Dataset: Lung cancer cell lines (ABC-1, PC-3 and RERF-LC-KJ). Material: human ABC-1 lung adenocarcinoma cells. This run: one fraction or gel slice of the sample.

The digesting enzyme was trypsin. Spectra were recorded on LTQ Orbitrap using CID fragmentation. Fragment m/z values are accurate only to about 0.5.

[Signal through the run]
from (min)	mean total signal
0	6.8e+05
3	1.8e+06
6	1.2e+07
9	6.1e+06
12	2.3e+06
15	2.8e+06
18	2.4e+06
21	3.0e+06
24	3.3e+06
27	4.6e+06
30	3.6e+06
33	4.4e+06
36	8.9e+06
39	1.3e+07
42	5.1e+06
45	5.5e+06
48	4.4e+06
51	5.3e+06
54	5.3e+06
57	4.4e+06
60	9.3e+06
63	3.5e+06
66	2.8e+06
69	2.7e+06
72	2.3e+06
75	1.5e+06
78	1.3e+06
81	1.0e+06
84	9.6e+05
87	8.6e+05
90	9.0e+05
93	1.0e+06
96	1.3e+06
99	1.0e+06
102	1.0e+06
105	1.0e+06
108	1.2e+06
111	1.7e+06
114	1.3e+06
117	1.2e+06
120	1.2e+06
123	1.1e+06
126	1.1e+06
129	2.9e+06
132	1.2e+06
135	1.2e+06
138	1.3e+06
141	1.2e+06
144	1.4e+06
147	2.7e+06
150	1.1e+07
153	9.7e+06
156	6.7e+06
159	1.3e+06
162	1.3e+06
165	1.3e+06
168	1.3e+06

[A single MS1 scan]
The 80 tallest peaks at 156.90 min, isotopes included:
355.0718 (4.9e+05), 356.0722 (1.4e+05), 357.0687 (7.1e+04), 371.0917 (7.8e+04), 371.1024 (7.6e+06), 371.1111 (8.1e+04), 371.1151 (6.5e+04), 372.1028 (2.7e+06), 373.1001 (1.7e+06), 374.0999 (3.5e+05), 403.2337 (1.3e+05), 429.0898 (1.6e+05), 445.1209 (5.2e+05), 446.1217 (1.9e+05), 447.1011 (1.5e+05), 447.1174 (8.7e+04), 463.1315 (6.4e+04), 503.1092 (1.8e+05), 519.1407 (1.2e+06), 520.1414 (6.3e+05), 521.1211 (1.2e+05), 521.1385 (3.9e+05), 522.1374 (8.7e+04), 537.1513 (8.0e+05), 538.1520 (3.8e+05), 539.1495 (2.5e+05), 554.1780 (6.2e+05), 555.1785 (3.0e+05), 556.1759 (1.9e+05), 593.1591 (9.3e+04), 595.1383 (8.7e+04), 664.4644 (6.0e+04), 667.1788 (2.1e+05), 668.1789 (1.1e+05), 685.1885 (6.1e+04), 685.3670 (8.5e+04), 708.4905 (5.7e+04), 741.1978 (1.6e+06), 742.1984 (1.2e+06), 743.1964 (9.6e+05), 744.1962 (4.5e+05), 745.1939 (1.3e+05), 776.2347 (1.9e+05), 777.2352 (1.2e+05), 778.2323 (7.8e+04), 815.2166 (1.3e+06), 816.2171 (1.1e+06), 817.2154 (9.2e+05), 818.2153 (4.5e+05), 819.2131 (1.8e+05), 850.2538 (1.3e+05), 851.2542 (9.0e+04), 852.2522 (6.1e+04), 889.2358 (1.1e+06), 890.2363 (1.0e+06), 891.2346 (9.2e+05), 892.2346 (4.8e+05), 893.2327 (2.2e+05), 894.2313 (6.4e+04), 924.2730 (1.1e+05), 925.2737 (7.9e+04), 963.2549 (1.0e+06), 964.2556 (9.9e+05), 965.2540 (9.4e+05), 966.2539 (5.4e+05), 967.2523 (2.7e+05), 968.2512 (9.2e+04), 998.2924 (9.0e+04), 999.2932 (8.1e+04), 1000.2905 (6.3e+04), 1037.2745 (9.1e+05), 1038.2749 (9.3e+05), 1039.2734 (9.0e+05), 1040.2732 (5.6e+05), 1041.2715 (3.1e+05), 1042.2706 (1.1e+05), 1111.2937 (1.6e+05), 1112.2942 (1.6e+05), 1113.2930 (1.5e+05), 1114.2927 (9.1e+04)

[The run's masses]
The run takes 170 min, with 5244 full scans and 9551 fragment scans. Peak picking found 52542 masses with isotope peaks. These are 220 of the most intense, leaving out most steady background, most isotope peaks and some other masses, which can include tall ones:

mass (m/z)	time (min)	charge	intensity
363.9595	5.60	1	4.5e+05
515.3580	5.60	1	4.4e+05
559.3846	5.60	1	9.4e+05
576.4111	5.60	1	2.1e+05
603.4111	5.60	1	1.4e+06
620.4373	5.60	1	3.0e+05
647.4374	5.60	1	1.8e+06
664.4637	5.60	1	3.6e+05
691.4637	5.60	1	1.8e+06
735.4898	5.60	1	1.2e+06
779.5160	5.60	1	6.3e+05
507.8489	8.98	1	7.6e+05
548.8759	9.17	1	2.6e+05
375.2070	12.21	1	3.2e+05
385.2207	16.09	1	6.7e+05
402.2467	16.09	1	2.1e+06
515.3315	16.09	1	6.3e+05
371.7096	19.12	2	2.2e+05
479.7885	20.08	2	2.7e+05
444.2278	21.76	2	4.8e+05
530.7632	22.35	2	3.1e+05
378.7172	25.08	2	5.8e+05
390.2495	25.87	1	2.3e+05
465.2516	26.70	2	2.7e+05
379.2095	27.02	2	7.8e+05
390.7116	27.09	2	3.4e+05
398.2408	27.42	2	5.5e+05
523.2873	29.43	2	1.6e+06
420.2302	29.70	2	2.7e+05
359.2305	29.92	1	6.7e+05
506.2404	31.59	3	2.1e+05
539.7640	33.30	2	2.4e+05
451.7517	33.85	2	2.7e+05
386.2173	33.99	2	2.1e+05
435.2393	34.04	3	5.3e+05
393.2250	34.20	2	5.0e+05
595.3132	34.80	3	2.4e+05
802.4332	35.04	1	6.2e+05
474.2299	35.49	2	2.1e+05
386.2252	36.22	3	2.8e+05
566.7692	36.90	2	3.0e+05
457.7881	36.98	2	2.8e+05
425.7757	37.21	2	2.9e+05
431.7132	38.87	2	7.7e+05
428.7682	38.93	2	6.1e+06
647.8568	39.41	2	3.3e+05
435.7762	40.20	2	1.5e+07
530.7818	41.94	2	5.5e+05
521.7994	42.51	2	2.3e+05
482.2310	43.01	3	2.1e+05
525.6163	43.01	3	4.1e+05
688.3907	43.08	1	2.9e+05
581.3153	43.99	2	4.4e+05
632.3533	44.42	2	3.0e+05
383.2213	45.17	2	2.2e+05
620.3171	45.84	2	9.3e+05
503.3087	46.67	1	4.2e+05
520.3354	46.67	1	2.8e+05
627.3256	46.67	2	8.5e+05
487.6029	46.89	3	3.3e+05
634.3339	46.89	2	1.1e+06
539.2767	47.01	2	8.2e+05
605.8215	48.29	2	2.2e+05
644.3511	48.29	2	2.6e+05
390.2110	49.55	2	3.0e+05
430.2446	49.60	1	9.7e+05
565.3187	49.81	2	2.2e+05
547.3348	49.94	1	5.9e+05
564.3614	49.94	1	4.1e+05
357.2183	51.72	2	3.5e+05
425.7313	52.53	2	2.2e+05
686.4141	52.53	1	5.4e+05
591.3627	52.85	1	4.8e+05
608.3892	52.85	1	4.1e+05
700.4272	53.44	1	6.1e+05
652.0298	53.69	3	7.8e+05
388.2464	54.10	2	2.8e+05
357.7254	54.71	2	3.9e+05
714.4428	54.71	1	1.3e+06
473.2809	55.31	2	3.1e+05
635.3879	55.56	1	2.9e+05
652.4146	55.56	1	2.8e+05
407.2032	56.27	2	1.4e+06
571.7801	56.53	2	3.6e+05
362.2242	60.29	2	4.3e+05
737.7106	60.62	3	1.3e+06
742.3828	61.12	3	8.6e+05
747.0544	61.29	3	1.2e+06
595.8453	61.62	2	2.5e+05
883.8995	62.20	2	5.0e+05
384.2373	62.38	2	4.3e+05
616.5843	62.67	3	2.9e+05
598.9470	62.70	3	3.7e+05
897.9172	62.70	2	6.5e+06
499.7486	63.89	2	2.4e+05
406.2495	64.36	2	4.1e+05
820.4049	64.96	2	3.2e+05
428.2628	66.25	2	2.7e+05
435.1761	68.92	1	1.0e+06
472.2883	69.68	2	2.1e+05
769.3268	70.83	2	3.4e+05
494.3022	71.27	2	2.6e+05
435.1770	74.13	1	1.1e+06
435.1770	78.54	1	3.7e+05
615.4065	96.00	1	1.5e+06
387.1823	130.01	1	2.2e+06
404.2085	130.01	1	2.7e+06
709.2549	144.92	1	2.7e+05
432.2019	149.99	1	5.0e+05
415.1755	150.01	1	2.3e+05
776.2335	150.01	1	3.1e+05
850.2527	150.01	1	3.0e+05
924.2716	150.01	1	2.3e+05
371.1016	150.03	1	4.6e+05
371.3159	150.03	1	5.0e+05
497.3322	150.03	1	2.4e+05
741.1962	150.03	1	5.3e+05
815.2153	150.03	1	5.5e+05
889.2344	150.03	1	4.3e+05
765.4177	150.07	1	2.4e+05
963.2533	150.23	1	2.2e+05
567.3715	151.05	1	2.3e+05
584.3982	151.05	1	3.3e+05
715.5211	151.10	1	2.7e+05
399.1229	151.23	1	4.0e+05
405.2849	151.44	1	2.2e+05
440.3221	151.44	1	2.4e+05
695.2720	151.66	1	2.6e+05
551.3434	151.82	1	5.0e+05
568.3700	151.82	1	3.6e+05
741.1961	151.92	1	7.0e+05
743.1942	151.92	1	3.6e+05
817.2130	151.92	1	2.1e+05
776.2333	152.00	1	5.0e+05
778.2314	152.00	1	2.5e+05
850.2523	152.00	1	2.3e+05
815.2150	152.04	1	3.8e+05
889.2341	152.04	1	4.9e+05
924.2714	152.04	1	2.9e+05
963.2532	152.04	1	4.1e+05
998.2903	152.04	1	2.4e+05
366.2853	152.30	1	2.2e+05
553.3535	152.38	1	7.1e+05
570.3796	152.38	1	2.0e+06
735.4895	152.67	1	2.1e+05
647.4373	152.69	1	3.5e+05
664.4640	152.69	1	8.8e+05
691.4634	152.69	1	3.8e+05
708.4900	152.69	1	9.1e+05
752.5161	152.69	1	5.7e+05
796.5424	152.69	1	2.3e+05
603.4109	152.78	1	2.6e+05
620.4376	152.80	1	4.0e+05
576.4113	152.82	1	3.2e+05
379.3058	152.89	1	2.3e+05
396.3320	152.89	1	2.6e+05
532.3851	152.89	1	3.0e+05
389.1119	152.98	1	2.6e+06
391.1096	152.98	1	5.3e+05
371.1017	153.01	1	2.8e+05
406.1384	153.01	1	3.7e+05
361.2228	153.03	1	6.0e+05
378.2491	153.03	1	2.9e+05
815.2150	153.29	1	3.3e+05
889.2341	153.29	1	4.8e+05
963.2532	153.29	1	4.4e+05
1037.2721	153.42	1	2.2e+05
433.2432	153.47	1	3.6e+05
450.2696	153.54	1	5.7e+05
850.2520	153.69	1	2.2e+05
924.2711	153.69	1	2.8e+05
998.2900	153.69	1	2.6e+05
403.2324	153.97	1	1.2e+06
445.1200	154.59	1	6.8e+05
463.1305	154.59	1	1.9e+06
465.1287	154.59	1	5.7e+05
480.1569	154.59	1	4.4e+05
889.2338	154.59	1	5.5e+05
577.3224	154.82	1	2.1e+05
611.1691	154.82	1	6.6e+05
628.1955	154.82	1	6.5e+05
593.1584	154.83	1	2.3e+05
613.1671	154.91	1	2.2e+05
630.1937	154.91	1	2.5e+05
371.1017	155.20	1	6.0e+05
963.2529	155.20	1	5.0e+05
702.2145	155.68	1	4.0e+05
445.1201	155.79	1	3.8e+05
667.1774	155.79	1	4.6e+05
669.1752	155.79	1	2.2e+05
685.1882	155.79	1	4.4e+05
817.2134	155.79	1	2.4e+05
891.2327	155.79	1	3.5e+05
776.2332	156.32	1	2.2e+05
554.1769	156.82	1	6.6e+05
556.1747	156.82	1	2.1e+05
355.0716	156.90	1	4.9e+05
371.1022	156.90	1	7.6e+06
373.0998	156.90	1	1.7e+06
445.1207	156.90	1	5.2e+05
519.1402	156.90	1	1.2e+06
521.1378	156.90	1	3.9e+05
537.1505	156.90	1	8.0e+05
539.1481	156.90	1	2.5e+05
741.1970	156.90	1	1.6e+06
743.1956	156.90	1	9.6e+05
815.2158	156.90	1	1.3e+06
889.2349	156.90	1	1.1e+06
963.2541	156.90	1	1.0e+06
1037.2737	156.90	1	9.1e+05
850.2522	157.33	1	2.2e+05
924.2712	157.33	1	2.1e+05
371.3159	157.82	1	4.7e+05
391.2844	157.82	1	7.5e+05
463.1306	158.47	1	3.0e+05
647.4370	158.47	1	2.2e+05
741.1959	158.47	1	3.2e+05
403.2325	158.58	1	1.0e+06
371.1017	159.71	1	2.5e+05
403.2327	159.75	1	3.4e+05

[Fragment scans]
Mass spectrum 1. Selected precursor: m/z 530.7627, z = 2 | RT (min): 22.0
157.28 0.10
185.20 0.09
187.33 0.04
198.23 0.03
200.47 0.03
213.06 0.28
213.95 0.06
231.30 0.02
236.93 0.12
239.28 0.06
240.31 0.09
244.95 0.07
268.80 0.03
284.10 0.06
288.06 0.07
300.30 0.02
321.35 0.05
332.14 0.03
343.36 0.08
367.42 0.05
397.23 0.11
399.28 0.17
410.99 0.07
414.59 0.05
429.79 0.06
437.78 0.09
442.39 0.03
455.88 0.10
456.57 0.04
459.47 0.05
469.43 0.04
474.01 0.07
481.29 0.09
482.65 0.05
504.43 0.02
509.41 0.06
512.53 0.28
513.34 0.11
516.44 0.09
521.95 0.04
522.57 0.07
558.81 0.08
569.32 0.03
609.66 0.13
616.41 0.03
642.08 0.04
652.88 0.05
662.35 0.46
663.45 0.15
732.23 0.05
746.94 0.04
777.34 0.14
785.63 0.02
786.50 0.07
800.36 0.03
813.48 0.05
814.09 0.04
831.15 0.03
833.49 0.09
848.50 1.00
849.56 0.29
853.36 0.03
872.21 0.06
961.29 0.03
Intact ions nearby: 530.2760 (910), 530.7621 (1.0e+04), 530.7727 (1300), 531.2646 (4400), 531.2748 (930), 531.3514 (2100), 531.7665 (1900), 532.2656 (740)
Peaks accounted for:
mz,ion
185.20,a2
213.06,b2
399.28,b4
481.29,y9^2
662.35,y6
663.45,y6+i
777.34,y7
813.48,b8
848.50,y8
849.56,y8+i
Potential peptides:
1. VLADPSDDTK, probability 99%
From: Plectin (PLEC, Q15149) (or a close relative)

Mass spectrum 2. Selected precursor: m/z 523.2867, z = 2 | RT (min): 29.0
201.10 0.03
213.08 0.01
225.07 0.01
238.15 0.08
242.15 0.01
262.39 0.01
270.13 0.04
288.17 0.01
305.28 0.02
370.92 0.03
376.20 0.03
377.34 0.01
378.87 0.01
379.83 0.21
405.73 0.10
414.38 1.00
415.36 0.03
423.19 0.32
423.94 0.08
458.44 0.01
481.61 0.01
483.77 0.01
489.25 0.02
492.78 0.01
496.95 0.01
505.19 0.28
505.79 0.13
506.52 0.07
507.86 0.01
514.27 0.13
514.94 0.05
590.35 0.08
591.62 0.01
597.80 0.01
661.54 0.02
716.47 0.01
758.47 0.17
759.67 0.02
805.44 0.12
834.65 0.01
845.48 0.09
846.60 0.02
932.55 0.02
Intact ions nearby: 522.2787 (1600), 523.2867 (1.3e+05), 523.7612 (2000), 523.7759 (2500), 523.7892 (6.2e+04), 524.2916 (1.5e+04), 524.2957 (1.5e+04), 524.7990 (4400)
Peaks accounted for:
mz,ion
201.10,b2
270.13,b3-H2O
370.92,y7-H2O^2
376.20,y3
377.34,y3+i
379.83,y7^2
414.38,y8-H2O^2
423.19,y8^2
514.27,parent-H2O^2
590.35,y5
758.47,y7
759.67,y7+i
845.48,y8
846.60,y8+i
Potential peptides:
1. LSSPATLNSR, probability 99%
From: Trypsin (P00761, Sus scrofa), a common contaminant

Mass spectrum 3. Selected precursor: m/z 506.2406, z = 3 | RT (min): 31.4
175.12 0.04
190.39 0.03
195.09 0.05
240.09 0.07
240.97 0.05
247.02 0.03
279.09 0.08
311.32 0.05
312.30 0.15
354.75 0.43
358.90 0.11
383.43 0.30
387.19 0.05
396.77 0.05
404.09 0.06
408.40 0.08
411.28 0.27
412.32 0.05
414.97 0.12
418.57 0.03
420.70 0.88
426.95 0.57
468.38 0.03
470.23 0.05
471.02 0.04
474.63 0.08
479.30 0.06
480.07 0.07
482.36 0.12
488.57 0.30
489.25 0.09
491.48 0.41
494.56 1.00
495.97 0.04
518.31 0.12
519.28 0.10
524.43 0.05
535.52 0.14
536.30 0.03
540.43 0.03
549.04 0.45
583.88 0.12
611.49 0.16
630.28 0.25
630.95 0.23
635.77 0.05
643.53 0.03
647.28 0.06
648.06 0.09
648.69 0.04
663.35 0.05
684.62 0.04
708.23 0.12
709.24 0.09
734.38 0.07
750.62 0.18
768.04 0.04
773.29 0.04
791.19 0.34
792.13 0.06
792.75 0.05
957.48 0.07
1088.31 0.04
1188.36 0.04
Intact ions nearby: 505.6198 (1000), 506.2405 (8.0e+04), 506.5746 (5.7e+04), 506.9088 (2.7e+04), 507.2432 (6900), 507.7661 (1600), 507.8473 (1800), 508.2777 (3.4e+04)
Peaks accounted for:
mz,ion
175.12,y1
240.09,b2-H2O
312.30,y2
354.75,y6^2
383.43,y7^2
404.09,b3-NH3
411.28,y3
412.32,y3+i
420.70,y11^3
426.95,y8^2
482.36,y9-H2O^2
488.57,b9-H2O^2
491.48,y9^2
518.31,b4-H2O
524.43,y4
549.04,y10^2
611.49,y5
630.28,y11^2
647.28,b5-H2O
708.23,y6
734.38,b6-H2O
Potential peptides:
1. QEYDESGPSIVHR, probability 99%
From: Actin, cytoplasmic 1 (ACTB, P60709) (or a close relative)

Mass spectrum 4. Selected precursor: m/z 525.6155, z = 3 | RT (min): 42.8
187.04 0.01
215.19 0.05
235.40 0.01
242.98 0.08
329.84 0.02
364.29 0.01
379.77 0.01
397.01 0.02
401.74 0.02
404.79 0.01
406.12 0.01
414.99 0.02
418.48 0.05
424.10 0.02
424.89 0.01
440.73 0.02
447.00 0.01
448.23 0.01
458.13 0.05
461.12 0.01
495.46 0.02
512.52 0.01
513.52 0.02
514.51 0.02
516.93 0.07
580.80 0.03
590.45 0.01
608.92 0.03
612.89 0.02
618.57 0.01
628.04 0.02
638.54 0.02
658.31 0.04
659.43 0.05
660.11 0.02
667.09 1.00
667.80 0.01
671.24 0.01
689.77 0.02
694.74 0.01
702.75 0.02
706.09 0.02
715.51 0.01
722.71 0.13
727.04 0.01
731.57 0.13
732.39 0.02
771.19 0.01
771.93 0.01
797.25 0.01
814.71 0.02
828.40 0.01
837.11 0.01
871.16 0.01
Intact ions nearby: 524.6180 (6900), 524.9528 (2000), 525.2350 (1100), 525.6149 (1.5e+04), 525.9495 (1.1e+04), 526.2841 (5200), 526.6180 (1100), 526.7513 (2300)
Peaks accounted for:
mz,ion
215.19,a2
242.98,b2
397.01,b4-H2O
580.80,y11^2
667.09,y13^2
722.71,y14-NH3^2 or y14-H2O^2
731.57,y14^2
Potential peptides:
1. LEGDLSLADKDVTAK, probability 90%
From: Protein AHNAK2 (AHNAK2, Q8IVF2)

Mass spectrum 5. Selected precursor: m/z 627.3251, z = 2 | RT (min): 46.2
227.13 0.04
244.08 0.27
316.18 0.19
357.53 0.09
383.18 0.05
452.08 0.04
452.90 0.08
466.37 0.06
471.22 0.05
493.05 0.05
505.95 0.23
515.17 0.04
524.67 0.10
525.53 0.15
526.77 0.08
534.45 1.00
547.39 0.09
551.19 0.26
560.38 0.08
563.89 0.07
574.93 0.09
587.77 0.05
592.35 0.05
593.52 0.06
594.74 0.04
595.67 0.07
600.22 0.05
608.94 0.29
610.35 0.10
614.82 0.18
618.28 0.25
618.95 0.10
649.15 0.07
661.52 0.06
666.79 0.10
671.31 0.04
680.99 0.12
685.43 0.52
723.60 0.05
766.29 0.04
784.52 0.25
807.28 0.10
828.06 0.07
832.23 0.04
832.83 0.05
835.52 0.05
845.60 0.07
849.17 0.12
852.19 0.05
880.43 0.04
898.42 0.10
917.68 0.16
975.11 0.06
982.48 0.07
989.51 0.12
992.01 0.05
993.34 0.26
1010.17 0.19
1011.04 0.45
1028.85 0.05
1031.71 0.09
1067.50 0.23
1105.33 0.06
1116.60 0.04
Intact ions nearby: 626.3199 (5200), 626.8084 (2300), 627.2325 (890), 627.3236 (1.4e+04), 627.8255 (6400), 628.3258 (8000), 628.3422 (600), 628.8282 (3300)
Peaks accounted for:
mz,ion
244.08,b3 or y2
452.08,b5-H2O
471.22,y4
505.95,y9^2
534.45,y10^2
551.19,b6-H2O
618.28,parent-H2O^2
685.43,y6
784.52,y7
880.43,b9-NH3
982.48,a10
993.34,b10-NH3 or y9-NH3
1067.50,y10
Potential peptides:
1. GEGPEVDVNLPK, probability 99%
From: Neuroblast differentiation-associated protein AHNAK (AHNAK, Q09666)

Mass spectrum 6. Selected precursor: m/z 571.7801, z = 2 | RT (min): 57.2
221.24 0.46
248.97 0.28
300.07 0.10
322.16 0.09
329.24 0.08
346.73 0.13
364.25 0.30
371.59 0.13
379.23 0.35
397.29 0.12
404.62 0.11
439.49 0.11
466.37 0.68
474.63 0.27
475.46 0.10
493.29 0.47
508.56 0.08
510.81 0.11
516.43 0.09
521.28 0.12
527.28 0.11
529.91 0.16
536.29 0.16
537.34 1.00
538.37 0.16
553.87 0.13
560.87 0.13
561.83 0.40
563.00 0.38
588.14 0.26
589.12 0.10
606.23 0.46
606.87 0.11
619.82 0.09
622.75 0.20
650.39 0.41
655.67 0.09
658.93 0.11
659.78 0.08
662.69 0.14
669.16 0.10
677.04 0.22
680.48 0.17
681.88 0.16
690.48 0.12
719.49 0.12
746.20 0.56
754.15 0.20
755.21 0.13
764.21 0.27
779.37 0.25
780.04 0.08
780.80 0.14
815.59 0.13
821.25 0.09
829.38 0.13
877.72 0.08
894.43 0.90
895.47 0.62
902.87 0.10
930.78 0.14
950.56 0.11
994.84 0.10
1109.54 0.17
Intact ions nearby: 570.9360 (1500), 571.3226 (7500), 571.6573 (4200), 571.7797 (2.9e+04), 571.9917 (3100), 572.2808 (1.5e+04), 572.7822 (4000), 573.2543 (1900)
Peaks accounted for:
mz,ion
221.24,a2
248.97,b2
322.16,y2
364.25,b3
379.23,y3
466.37,y4
493.29,b4
521.28,y9^2
537.34,y5
538.37,y5+i
606.23,b5
650.39,y6
764.21,b7
779.37,y7
821.25,b8
894.43,y8
895.47,y8+i
Potential peptides:
1. TFDEIASGFR, probability 99%
From: Solute carrier family 2, facilitated glucose transporter member 1 (SLC2A1, P11166)

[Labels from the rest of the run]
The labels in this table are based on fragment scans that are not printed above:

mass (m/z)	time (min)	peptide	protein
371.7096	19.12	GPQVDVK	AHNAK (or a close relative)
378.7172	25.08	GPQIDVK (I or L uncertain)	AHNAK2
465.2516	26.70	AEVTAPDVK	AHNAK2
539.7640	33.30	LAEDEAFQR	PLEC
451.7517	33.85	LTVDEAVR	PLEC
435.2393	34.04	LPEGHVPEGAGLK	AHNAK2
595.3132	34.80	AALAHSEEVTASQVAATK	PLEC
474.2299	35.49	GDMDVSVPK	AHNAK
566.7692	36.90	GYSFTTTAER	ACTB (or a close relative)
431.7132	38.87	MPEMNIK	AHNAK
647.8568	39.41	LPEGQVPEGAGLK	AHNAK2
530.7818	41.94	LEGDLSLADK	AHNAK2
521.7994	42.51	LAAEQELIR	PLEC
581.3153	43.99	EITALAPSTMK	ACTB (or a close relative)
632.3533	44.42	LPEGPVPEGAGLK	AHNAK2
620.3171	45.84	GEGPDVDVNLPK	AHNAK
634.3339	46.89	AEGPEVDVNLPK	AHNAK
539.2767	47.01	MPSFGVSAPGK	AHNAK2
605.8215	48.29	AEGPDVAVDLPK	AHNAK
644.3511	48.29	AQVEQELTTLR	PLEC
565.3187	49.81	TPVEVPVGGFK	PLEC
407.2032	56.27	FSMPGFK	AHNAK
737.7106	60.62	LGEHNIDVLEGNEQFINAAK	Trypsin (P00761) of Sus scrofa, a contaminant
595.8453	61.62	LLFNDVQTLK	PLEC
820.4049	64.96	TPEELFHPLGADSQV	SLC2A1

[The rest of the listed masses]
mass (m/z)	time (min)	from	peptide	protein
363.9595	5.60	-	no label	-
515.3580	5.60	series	likely an ethoxylated polymer, one of a series with steps of C2H4O	-
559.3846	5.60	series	likely an ethoxylated polymer, one of a series with steps of C2H4O	-
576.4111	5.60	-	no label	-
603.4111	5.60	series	likely an ethoxylated polymer, one of a series with steps of C2H4O	-
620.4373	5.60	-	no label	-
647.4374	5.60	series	likely an ethoxylated polymer, one of a series with steps of C2H4O	-
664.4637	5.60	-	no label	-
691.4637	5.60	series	likely an ethoxylated polymer, one of a series with steps of C2H4O	-
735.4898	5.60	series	likely an ethoxylated polymer, one of a series with steps of C2H4O	-
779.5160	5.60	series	likely an ethoxylated polymer, one of a series with steps of C2H4O	-
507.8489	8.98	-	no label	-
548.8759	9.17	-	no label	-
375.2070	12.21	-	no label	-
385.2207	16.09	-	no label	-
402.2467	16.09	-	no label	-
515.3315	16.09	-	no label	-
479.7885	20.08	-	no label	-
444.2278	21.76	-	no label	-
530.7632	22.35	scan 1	VLADPSDDTK	PLEC (or a close relative)
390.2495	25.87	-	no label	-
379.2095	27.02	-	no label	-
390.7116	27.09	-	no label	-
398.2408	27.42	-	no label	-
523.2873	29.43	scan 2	LSSPATLNSR	Trypsin (P00761) of Sus scrofa, a contaminant
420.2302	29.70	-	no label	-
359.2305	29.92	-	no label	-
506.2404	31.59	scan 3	QEYDESGPSIVHR	ACTB (or a close relative)
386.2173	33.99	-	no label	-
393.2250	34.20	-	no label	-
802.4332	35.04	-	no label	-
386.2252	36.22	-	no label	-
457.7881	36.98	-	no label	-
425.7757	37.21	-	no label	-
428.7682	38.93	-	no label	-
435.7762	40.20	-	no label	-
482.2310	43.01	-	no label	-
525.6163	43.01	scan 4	LEGDLSLADKDVTAK	AHNAK2
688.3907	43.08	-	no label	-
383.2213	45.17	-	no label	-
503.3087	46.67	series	likely an ethoxylated polymer, one of a series with steps of C2H4O	-
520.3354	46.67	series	likely an ethoxylated polymer, one of a series with steps of C2H4O	-
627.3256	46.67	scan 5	GEGPEVDVNLPK	AHNAK
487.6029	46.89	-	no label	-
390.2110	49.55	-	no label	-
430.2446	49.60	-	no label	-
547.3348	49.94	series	likely an ethoxylated polymer, one of a series with steps of C2H4O	-
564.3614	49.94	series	likely an ethoxylated polymer, one of a series with steps of C2H4O	-
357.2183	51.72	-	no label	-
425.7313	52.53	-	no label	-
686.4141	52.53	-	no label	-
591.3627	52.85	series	likely an ethoxylated polymer, one of a series with steps of C2H4O	-
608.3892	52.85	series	likely an ethoxylated polymer, one of a series with steps of C2H4O	-
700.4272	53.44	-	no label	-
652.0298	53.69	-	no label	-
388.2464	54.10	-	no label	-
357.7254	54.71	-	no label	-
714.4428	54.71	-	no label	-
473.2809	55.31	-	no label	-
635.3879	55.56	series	likely an ethoxylated polymer, one of a series with steps of C2H4O	-
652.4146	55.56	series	likely an ethoxylated polymer, one of a series with steps of C2H4O	-
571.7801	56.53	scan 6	TFDEIASGFR	SLC2A1
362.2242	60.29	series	likely an ethoxylated polymer, one of a series with steps of C2H4O	-
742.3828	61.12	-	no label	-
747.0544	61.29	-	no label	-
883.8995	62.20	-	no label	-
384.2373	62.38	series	likely an ethoxylated polymer, one of a series with steps of C2H4O	-
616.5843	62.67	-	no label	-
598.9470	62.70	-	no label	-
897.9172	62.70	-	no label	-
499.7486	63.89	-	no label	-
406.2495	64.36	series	likely an ethoxylated polymer, one of a series with steps of C2H4O	-
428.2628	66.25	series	likely an ethoxylated polymer, one of a series with steps of C2H4O	-
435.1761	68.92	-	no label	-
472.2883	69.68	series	likely an ethoxylated polymer, one of a series with steps of C2H4O	-
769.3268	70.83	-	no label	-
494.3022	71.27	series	likely an ethoxylated polymer, one of a series with steps of C2H4O	-
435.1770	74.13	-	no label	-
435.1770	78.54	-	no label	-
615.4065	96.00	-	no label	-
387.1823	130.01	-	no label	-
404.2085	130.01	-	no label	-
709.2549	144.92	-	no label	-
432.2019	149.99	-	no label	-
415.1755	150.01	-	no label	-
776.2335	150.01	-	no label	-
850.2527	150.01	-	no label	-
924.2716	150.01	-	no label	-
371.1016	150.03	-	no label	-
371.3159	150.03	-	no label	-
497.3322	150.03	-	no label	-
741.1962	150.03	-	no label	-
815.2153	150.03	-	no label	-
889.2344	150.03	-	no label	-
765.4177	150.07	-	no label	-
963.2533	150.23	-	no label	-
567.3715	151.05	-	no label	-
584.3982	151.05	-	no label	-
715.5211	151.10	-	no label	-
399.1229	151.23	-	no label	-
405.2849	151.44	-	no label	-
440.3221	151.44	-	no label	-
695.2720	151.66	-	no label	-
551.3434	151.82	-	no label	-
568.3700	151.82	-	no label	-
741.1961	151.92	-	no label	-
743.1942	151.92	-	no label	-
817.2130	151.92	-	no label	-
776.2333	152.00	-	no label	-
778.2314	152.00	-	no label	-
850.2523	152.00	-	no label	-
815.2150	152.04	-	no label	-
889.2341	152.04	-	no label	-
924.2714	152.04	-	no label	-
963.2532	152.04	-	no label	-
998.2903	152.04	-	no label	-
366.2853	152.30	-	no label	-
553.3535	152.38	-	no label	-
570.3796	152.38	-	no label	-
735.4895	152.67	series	likely an ethoxylated polymer, one of a series with steps of C2H4O	-
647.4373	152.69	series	likely an ethoxylated polymer, one of a series with steps of C2H4O	-
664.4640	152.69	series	likely an ethoxylated polymer, one of a series with steps of C2H4O	-
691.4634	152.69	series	likely an ethoxylated polymer, one of a series with steps of C2H4O	-
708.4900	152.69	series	likely an ethoxylated polymer, one of a series with steps of C2H4O	-
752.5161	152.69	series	likely an ethoxylated polymer, one of a series with steps of C2H4O	-
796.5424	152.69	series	likely an ethoxylated polymer, one of a series with steps of C2H4O	-
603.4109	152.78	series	likely an ethoxylated polymer, one of a series with steps of C2H4O	-
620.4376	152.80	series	likely an ethoxylated polymer, one of a series with steps of C2H4O	-
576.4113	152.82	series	likely an ethoxylated polymer, one of a series with steps of C2H4O	-
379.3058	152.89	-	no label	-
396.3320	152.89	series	likely an ethoxylated polymer, one of a series with steps of C2H4O	-
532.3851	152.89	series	likely an ethoxylated polymer, one of a series with steps of C2H4O	-
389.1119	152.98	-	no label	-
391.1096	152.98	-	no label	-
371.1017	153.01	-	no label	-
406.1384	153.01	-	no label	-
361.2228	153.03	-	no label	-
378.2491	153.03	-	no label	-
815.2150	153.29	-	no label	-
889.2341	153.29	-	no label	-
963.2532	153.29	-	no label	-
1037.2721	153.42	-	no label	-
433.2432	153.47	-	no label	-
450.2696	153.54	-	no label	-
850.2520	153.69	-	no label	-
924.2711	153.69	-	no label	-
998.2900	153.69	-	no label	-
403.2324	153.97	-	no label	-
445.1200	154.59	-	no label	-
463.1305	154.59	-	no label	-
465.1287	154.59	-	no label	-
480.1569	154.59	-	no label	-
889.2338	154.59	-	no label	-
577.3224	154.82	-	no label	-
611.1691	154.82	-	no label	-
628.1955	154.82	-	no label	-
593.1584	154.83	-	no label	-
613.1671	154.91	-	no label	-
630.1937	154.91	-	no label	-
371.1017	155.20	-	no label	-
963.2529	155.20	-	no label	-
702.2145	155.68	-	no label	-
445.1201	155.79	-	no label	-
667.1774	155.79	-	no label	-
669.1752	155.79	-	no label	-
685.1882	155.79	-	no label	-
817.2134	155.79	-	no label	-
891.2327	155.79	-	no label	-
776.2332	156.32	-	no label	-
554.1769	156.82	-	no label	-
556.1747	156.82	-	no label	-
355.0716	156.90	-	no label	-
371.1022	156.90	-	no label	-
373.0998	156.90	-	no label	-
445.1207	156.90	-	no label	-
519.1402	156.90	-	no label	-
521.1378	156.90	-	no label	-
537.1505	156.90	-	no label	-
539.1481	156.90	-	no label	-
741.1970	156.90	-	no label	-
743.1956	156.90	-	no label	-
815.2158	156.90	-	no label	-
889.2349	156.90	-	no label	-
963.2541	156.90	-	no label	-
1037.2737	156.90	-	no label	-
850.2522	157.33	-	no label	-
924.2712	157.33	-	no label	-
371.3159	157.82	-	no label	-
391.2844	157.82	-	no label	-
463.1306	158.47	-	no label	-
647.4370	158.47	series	likely an ethoxylated polymer, one of a series with steps of C2H4O	-
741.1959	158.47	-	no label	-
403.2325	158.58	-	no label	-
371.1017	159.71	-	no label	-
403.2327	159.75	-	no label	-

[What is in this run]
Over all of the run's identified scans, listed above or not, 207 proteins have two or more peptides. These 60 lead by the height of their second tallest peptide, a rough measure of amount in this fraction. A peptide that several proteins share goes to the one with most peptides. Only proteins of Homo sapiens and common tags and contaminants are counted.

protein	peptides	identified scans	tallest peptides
Trypsin (P00761, Sus scrofa), a common contaminant	7	66	8.1e+06 1.6e+06 1.3e+06
Neuroblast differentiation-associated protein AHNAK (AHNAK, Q09666)	150	203	1.4e+06 1.2e+06 1.1e+06
Elongation factor 1-alpha 1 (EEF1A1, P68104) (or a close relative)	11	15	6.7e+05 6.1e+05 1.9e+05
Protein AHNAK2 (AHNAK2, Q8IVF2)	83	108	8.2e+05 5.8e+05 5.5e+05
Actin, cytoplasmic 1 (ACTB, P60709) (or a close relative)	11	22	5.3e+05 4.4e+05 3.7e+05
Solute carrier family 2, facilitated glucose transporter member 1 (SLC2A1, P11166)	8	13	3.6e+05 3.2e+05 8.9e+04
Plectin (PLEC, Q15149)	189	244	3.1e+05 2.7e+05 2.6e+05
Serine/arginine repetitive matrix protein 2 (SRRM2, Q9UQ35)	32	40	1.5e+05 1.3e+05 1.2e+05
Keratin, type II cytoskeletal 7 (KRT7, P08729)	21	23	1.1e+05 1.1e+05 1.0e+05
Sodium-dependent phosphate transport protein 2B (SLC34A2, O95436)	6	7	1.5e+05 1.0e+05 9.7e+04
ADP/ATP translocase 2 (SLC25A5, P05141)	5	5	1.7e+05 9.5e+04 7.7e+04
L-lactate dehydrogenase B chain (LDHB, P07195)	8	9	1.1e+05 9.3e+04 7.2e+04
Alpha-enolase (ENO1, P06733)	8	8	9.4e+04 8.6e+04 8.3e+04
Heat shock protein HSP 90-beta (HSP90AB1, P08238)	17	17	1.0e+05 8.0e+04 7.6e+04
Signal peptide peptidase (HM13, Q8TCT9)	7	8	1.0e+05 7.0e+04 3.5e+04
Cytoplasmic dynein 1 heavy chain 1 (DYNC1H1, Q14204)	77	85	6.6e+04 6.2e+04 5.7e+04
Ubiquitin-ribosomal protein eL40 fusion protein (UBA52, P62987) (or a close relative)	3	7	4.2e+05 5.9e+04 4.5e+04
Heat shock cognate 71 kDa protein (HSPA8, P11142)	11	13	5.9e+04 5.3e+04 4.7e+04
Sarcoplasmic/endoplasmic reticulum calcium ATPase 2 (ATP2A2, P16615)	9	9	1.2e+05 5.2e+04 4.7e+04
L-lactate dehydrogenase A chain (LDHA, P00338)	7	7	1.0e+05 5.2e+04 3.0e+04
Sodium/potassium-transporting ATPase subunit alpha-1 (ATP1A1, P05023)	14	16	7.0e+04 5.0e+04 4.5e+04
E3 ubiquitin-protein ligase HUWE1 (HUWE1, Q7Z6Z7)	43	45	5.3e+04 4.9e+04 3.6e+04
Protein S100-A6 (S100A6, P06703)	2	2	1.0e+05 4.8e+04
Protein PRRC2C (PRRC2C, Q9Y520)	26	28	4.7e+04 4.6e+04 3.2e+04
Pyruvate kinase PKM (PKM, P14618)	12	12	5.2e+04 4.3e+04 4.3e+04
Tubulin alpha-1B chain (TUBA1B, P68363) (or a close relative)	7	7	4.7e+04 4.3e+04 3.2e+04
Monocarboxylate transporter 4 (SLC16A3, O15427)	4	4	5.8e+04 4.3e+04 3.0e+04
Amino acid transporter heavy chain SLC3A2 (SLC3A2, P08195)	13	13	6.7e+04 4.2e+04 3.5e+04
Myosin-9 (MYH9, P35579)	34	36	4.5e+04 4.0e+04 3.9e+04
Annexin A2 (ANXA2, P07355)	9	9	4.8e+04 3.8e+04 3.1e+04
Microtubule-actin cross-linking factor 1, isoforms 1/2/3/4/5 (MACF1, Q9UPN3)	69	71	4.9e+04 3.6e+04 3.3e+04
NPC intracellular cholesterol transporter 1 (NPC1, O15118)	7	7	3.8e+04 3.5e+04 2.0e+04
Synaptogyrin-2 (SYNGR2, O43760)	4	4	6.2e+04 3.5e+04 3.1e+04
Dolichyl-diphosphooligosaccharide--protein glycosyltransferase subunit STT3A (STT3A, P46977)	4	5	3.7e+04 3.4e+04 2.4e+04
Very-long-chain enoyl-CoA reductase (TECR, Q9NZ01)	4	4	8.8e+04 3.4e+04 3.0e+04
Receptor expression-enhancing protein 5 (REEP5, Q00765)	3	4	5.0e+04 3.4e+04 7300
Elongation factor 2 (EEF2, P13639)	11	11	3.4e+04 3.3e+04 2.8e+04
B-cell receptor-associated protein 31 (BCAP31, P51572)	5	5	4.1e+04 3.3e+04 3.1e+04
Endoplasmic reticulum chaperone BiP (HSPA5, P11021)	13	13	3.7e+04 3.2e+04 2.7e+04
Keratin, type II cytoskeletal 8 (KRT8, P05787)	10	10	1.3e+05 3.2e+04 3.0e+04
Tumor protein p53-inducible protein 11 (TP53I11, O14683)	2	2	5.9e+04 3.2e+04
DNA-dependent protein kinase catalytic subunit (PRKDC, P78527)	47	47	3.3e+04 3.1e+04 3.1e+04
Transketolase (TKT, P29401)	8	8	4.6e+04 3.1e+04 3.1e+04
Solute carrier family 12 member 2 (SLC12A2, P55011)	11	12	4.9e+04 3.0e+04 2.5e+04
Microtubule-associated protein 1B (MAP1B, P46821)	33	36	3.3e+04 2.9e+04 2.6e+04
Filamin-A (FLNA, P21333)	34	35	2.9e+04 2.9e+04 2.8e+04
Clathrin heavy chain 1 (CLTC, Q00610)	18	19	2.9e+04 2.8e+04 2.7e+04
Mucin-16 (MUC16, Q8WXI7)	4	4	4.0e+04 2.8e+04 6500
Dolichyl-diphosphooligosaccharide--protein glycosyltransferase subunit DAD1 (DAD1, P61803)	3	3	4.3e+04 2.8e+04 1.3e+04
Histone H4 (H4C1, P62805)	2	2	3.1e+04 2.8e+04
Heat shock protein HSP 90-alpha (HSP90AA1, P07900)	9	9	2.8e+04 2.4e+04 2.2e+04
Phosphoglycerate kinase 1 (PGK1, P00558)	4	4	5.0e+04 2.4e+04 1.8e+04
Isoform 2 of Microtubule-actin cross-linking factor 1, isoforms 1/2/3/4/5 (MACF1, Q9UPN3-2) (or a close relative)	4	4	3.3e+04 2.4e+04 1.9e+04
Keratin, type I cytoskeletal 19 (KRT19, P08727)	9	9	4.5e+04 2.3e+04 2.3e+04
Fructose-1,6-bisphosphatase 1 (FBP1, P09467)	5	5	2.8e+04 2.3e+04 2.0e+04
PRA1 family protein 3 (ARL6IP5, O75915)	3	3	2.7e+04 2.3e+04 1.8e+04
Annexin A1 (ANXA1, P04083)	3	3	3.3e+04 2.3e+04 2.1e+04
Filamin-B (FLNB, O75369)	26	26	2.6e+04 2.2e+04 1.8e+04
Protein disulfide-isomerase (P4HB, P07237)	6	6	2.5e+04 2.2e+04 2.0e+04
Protein ERGIC-53 (LMAN1, P49257)	4	4	3.7e+04 2.2e+04 1.3e+04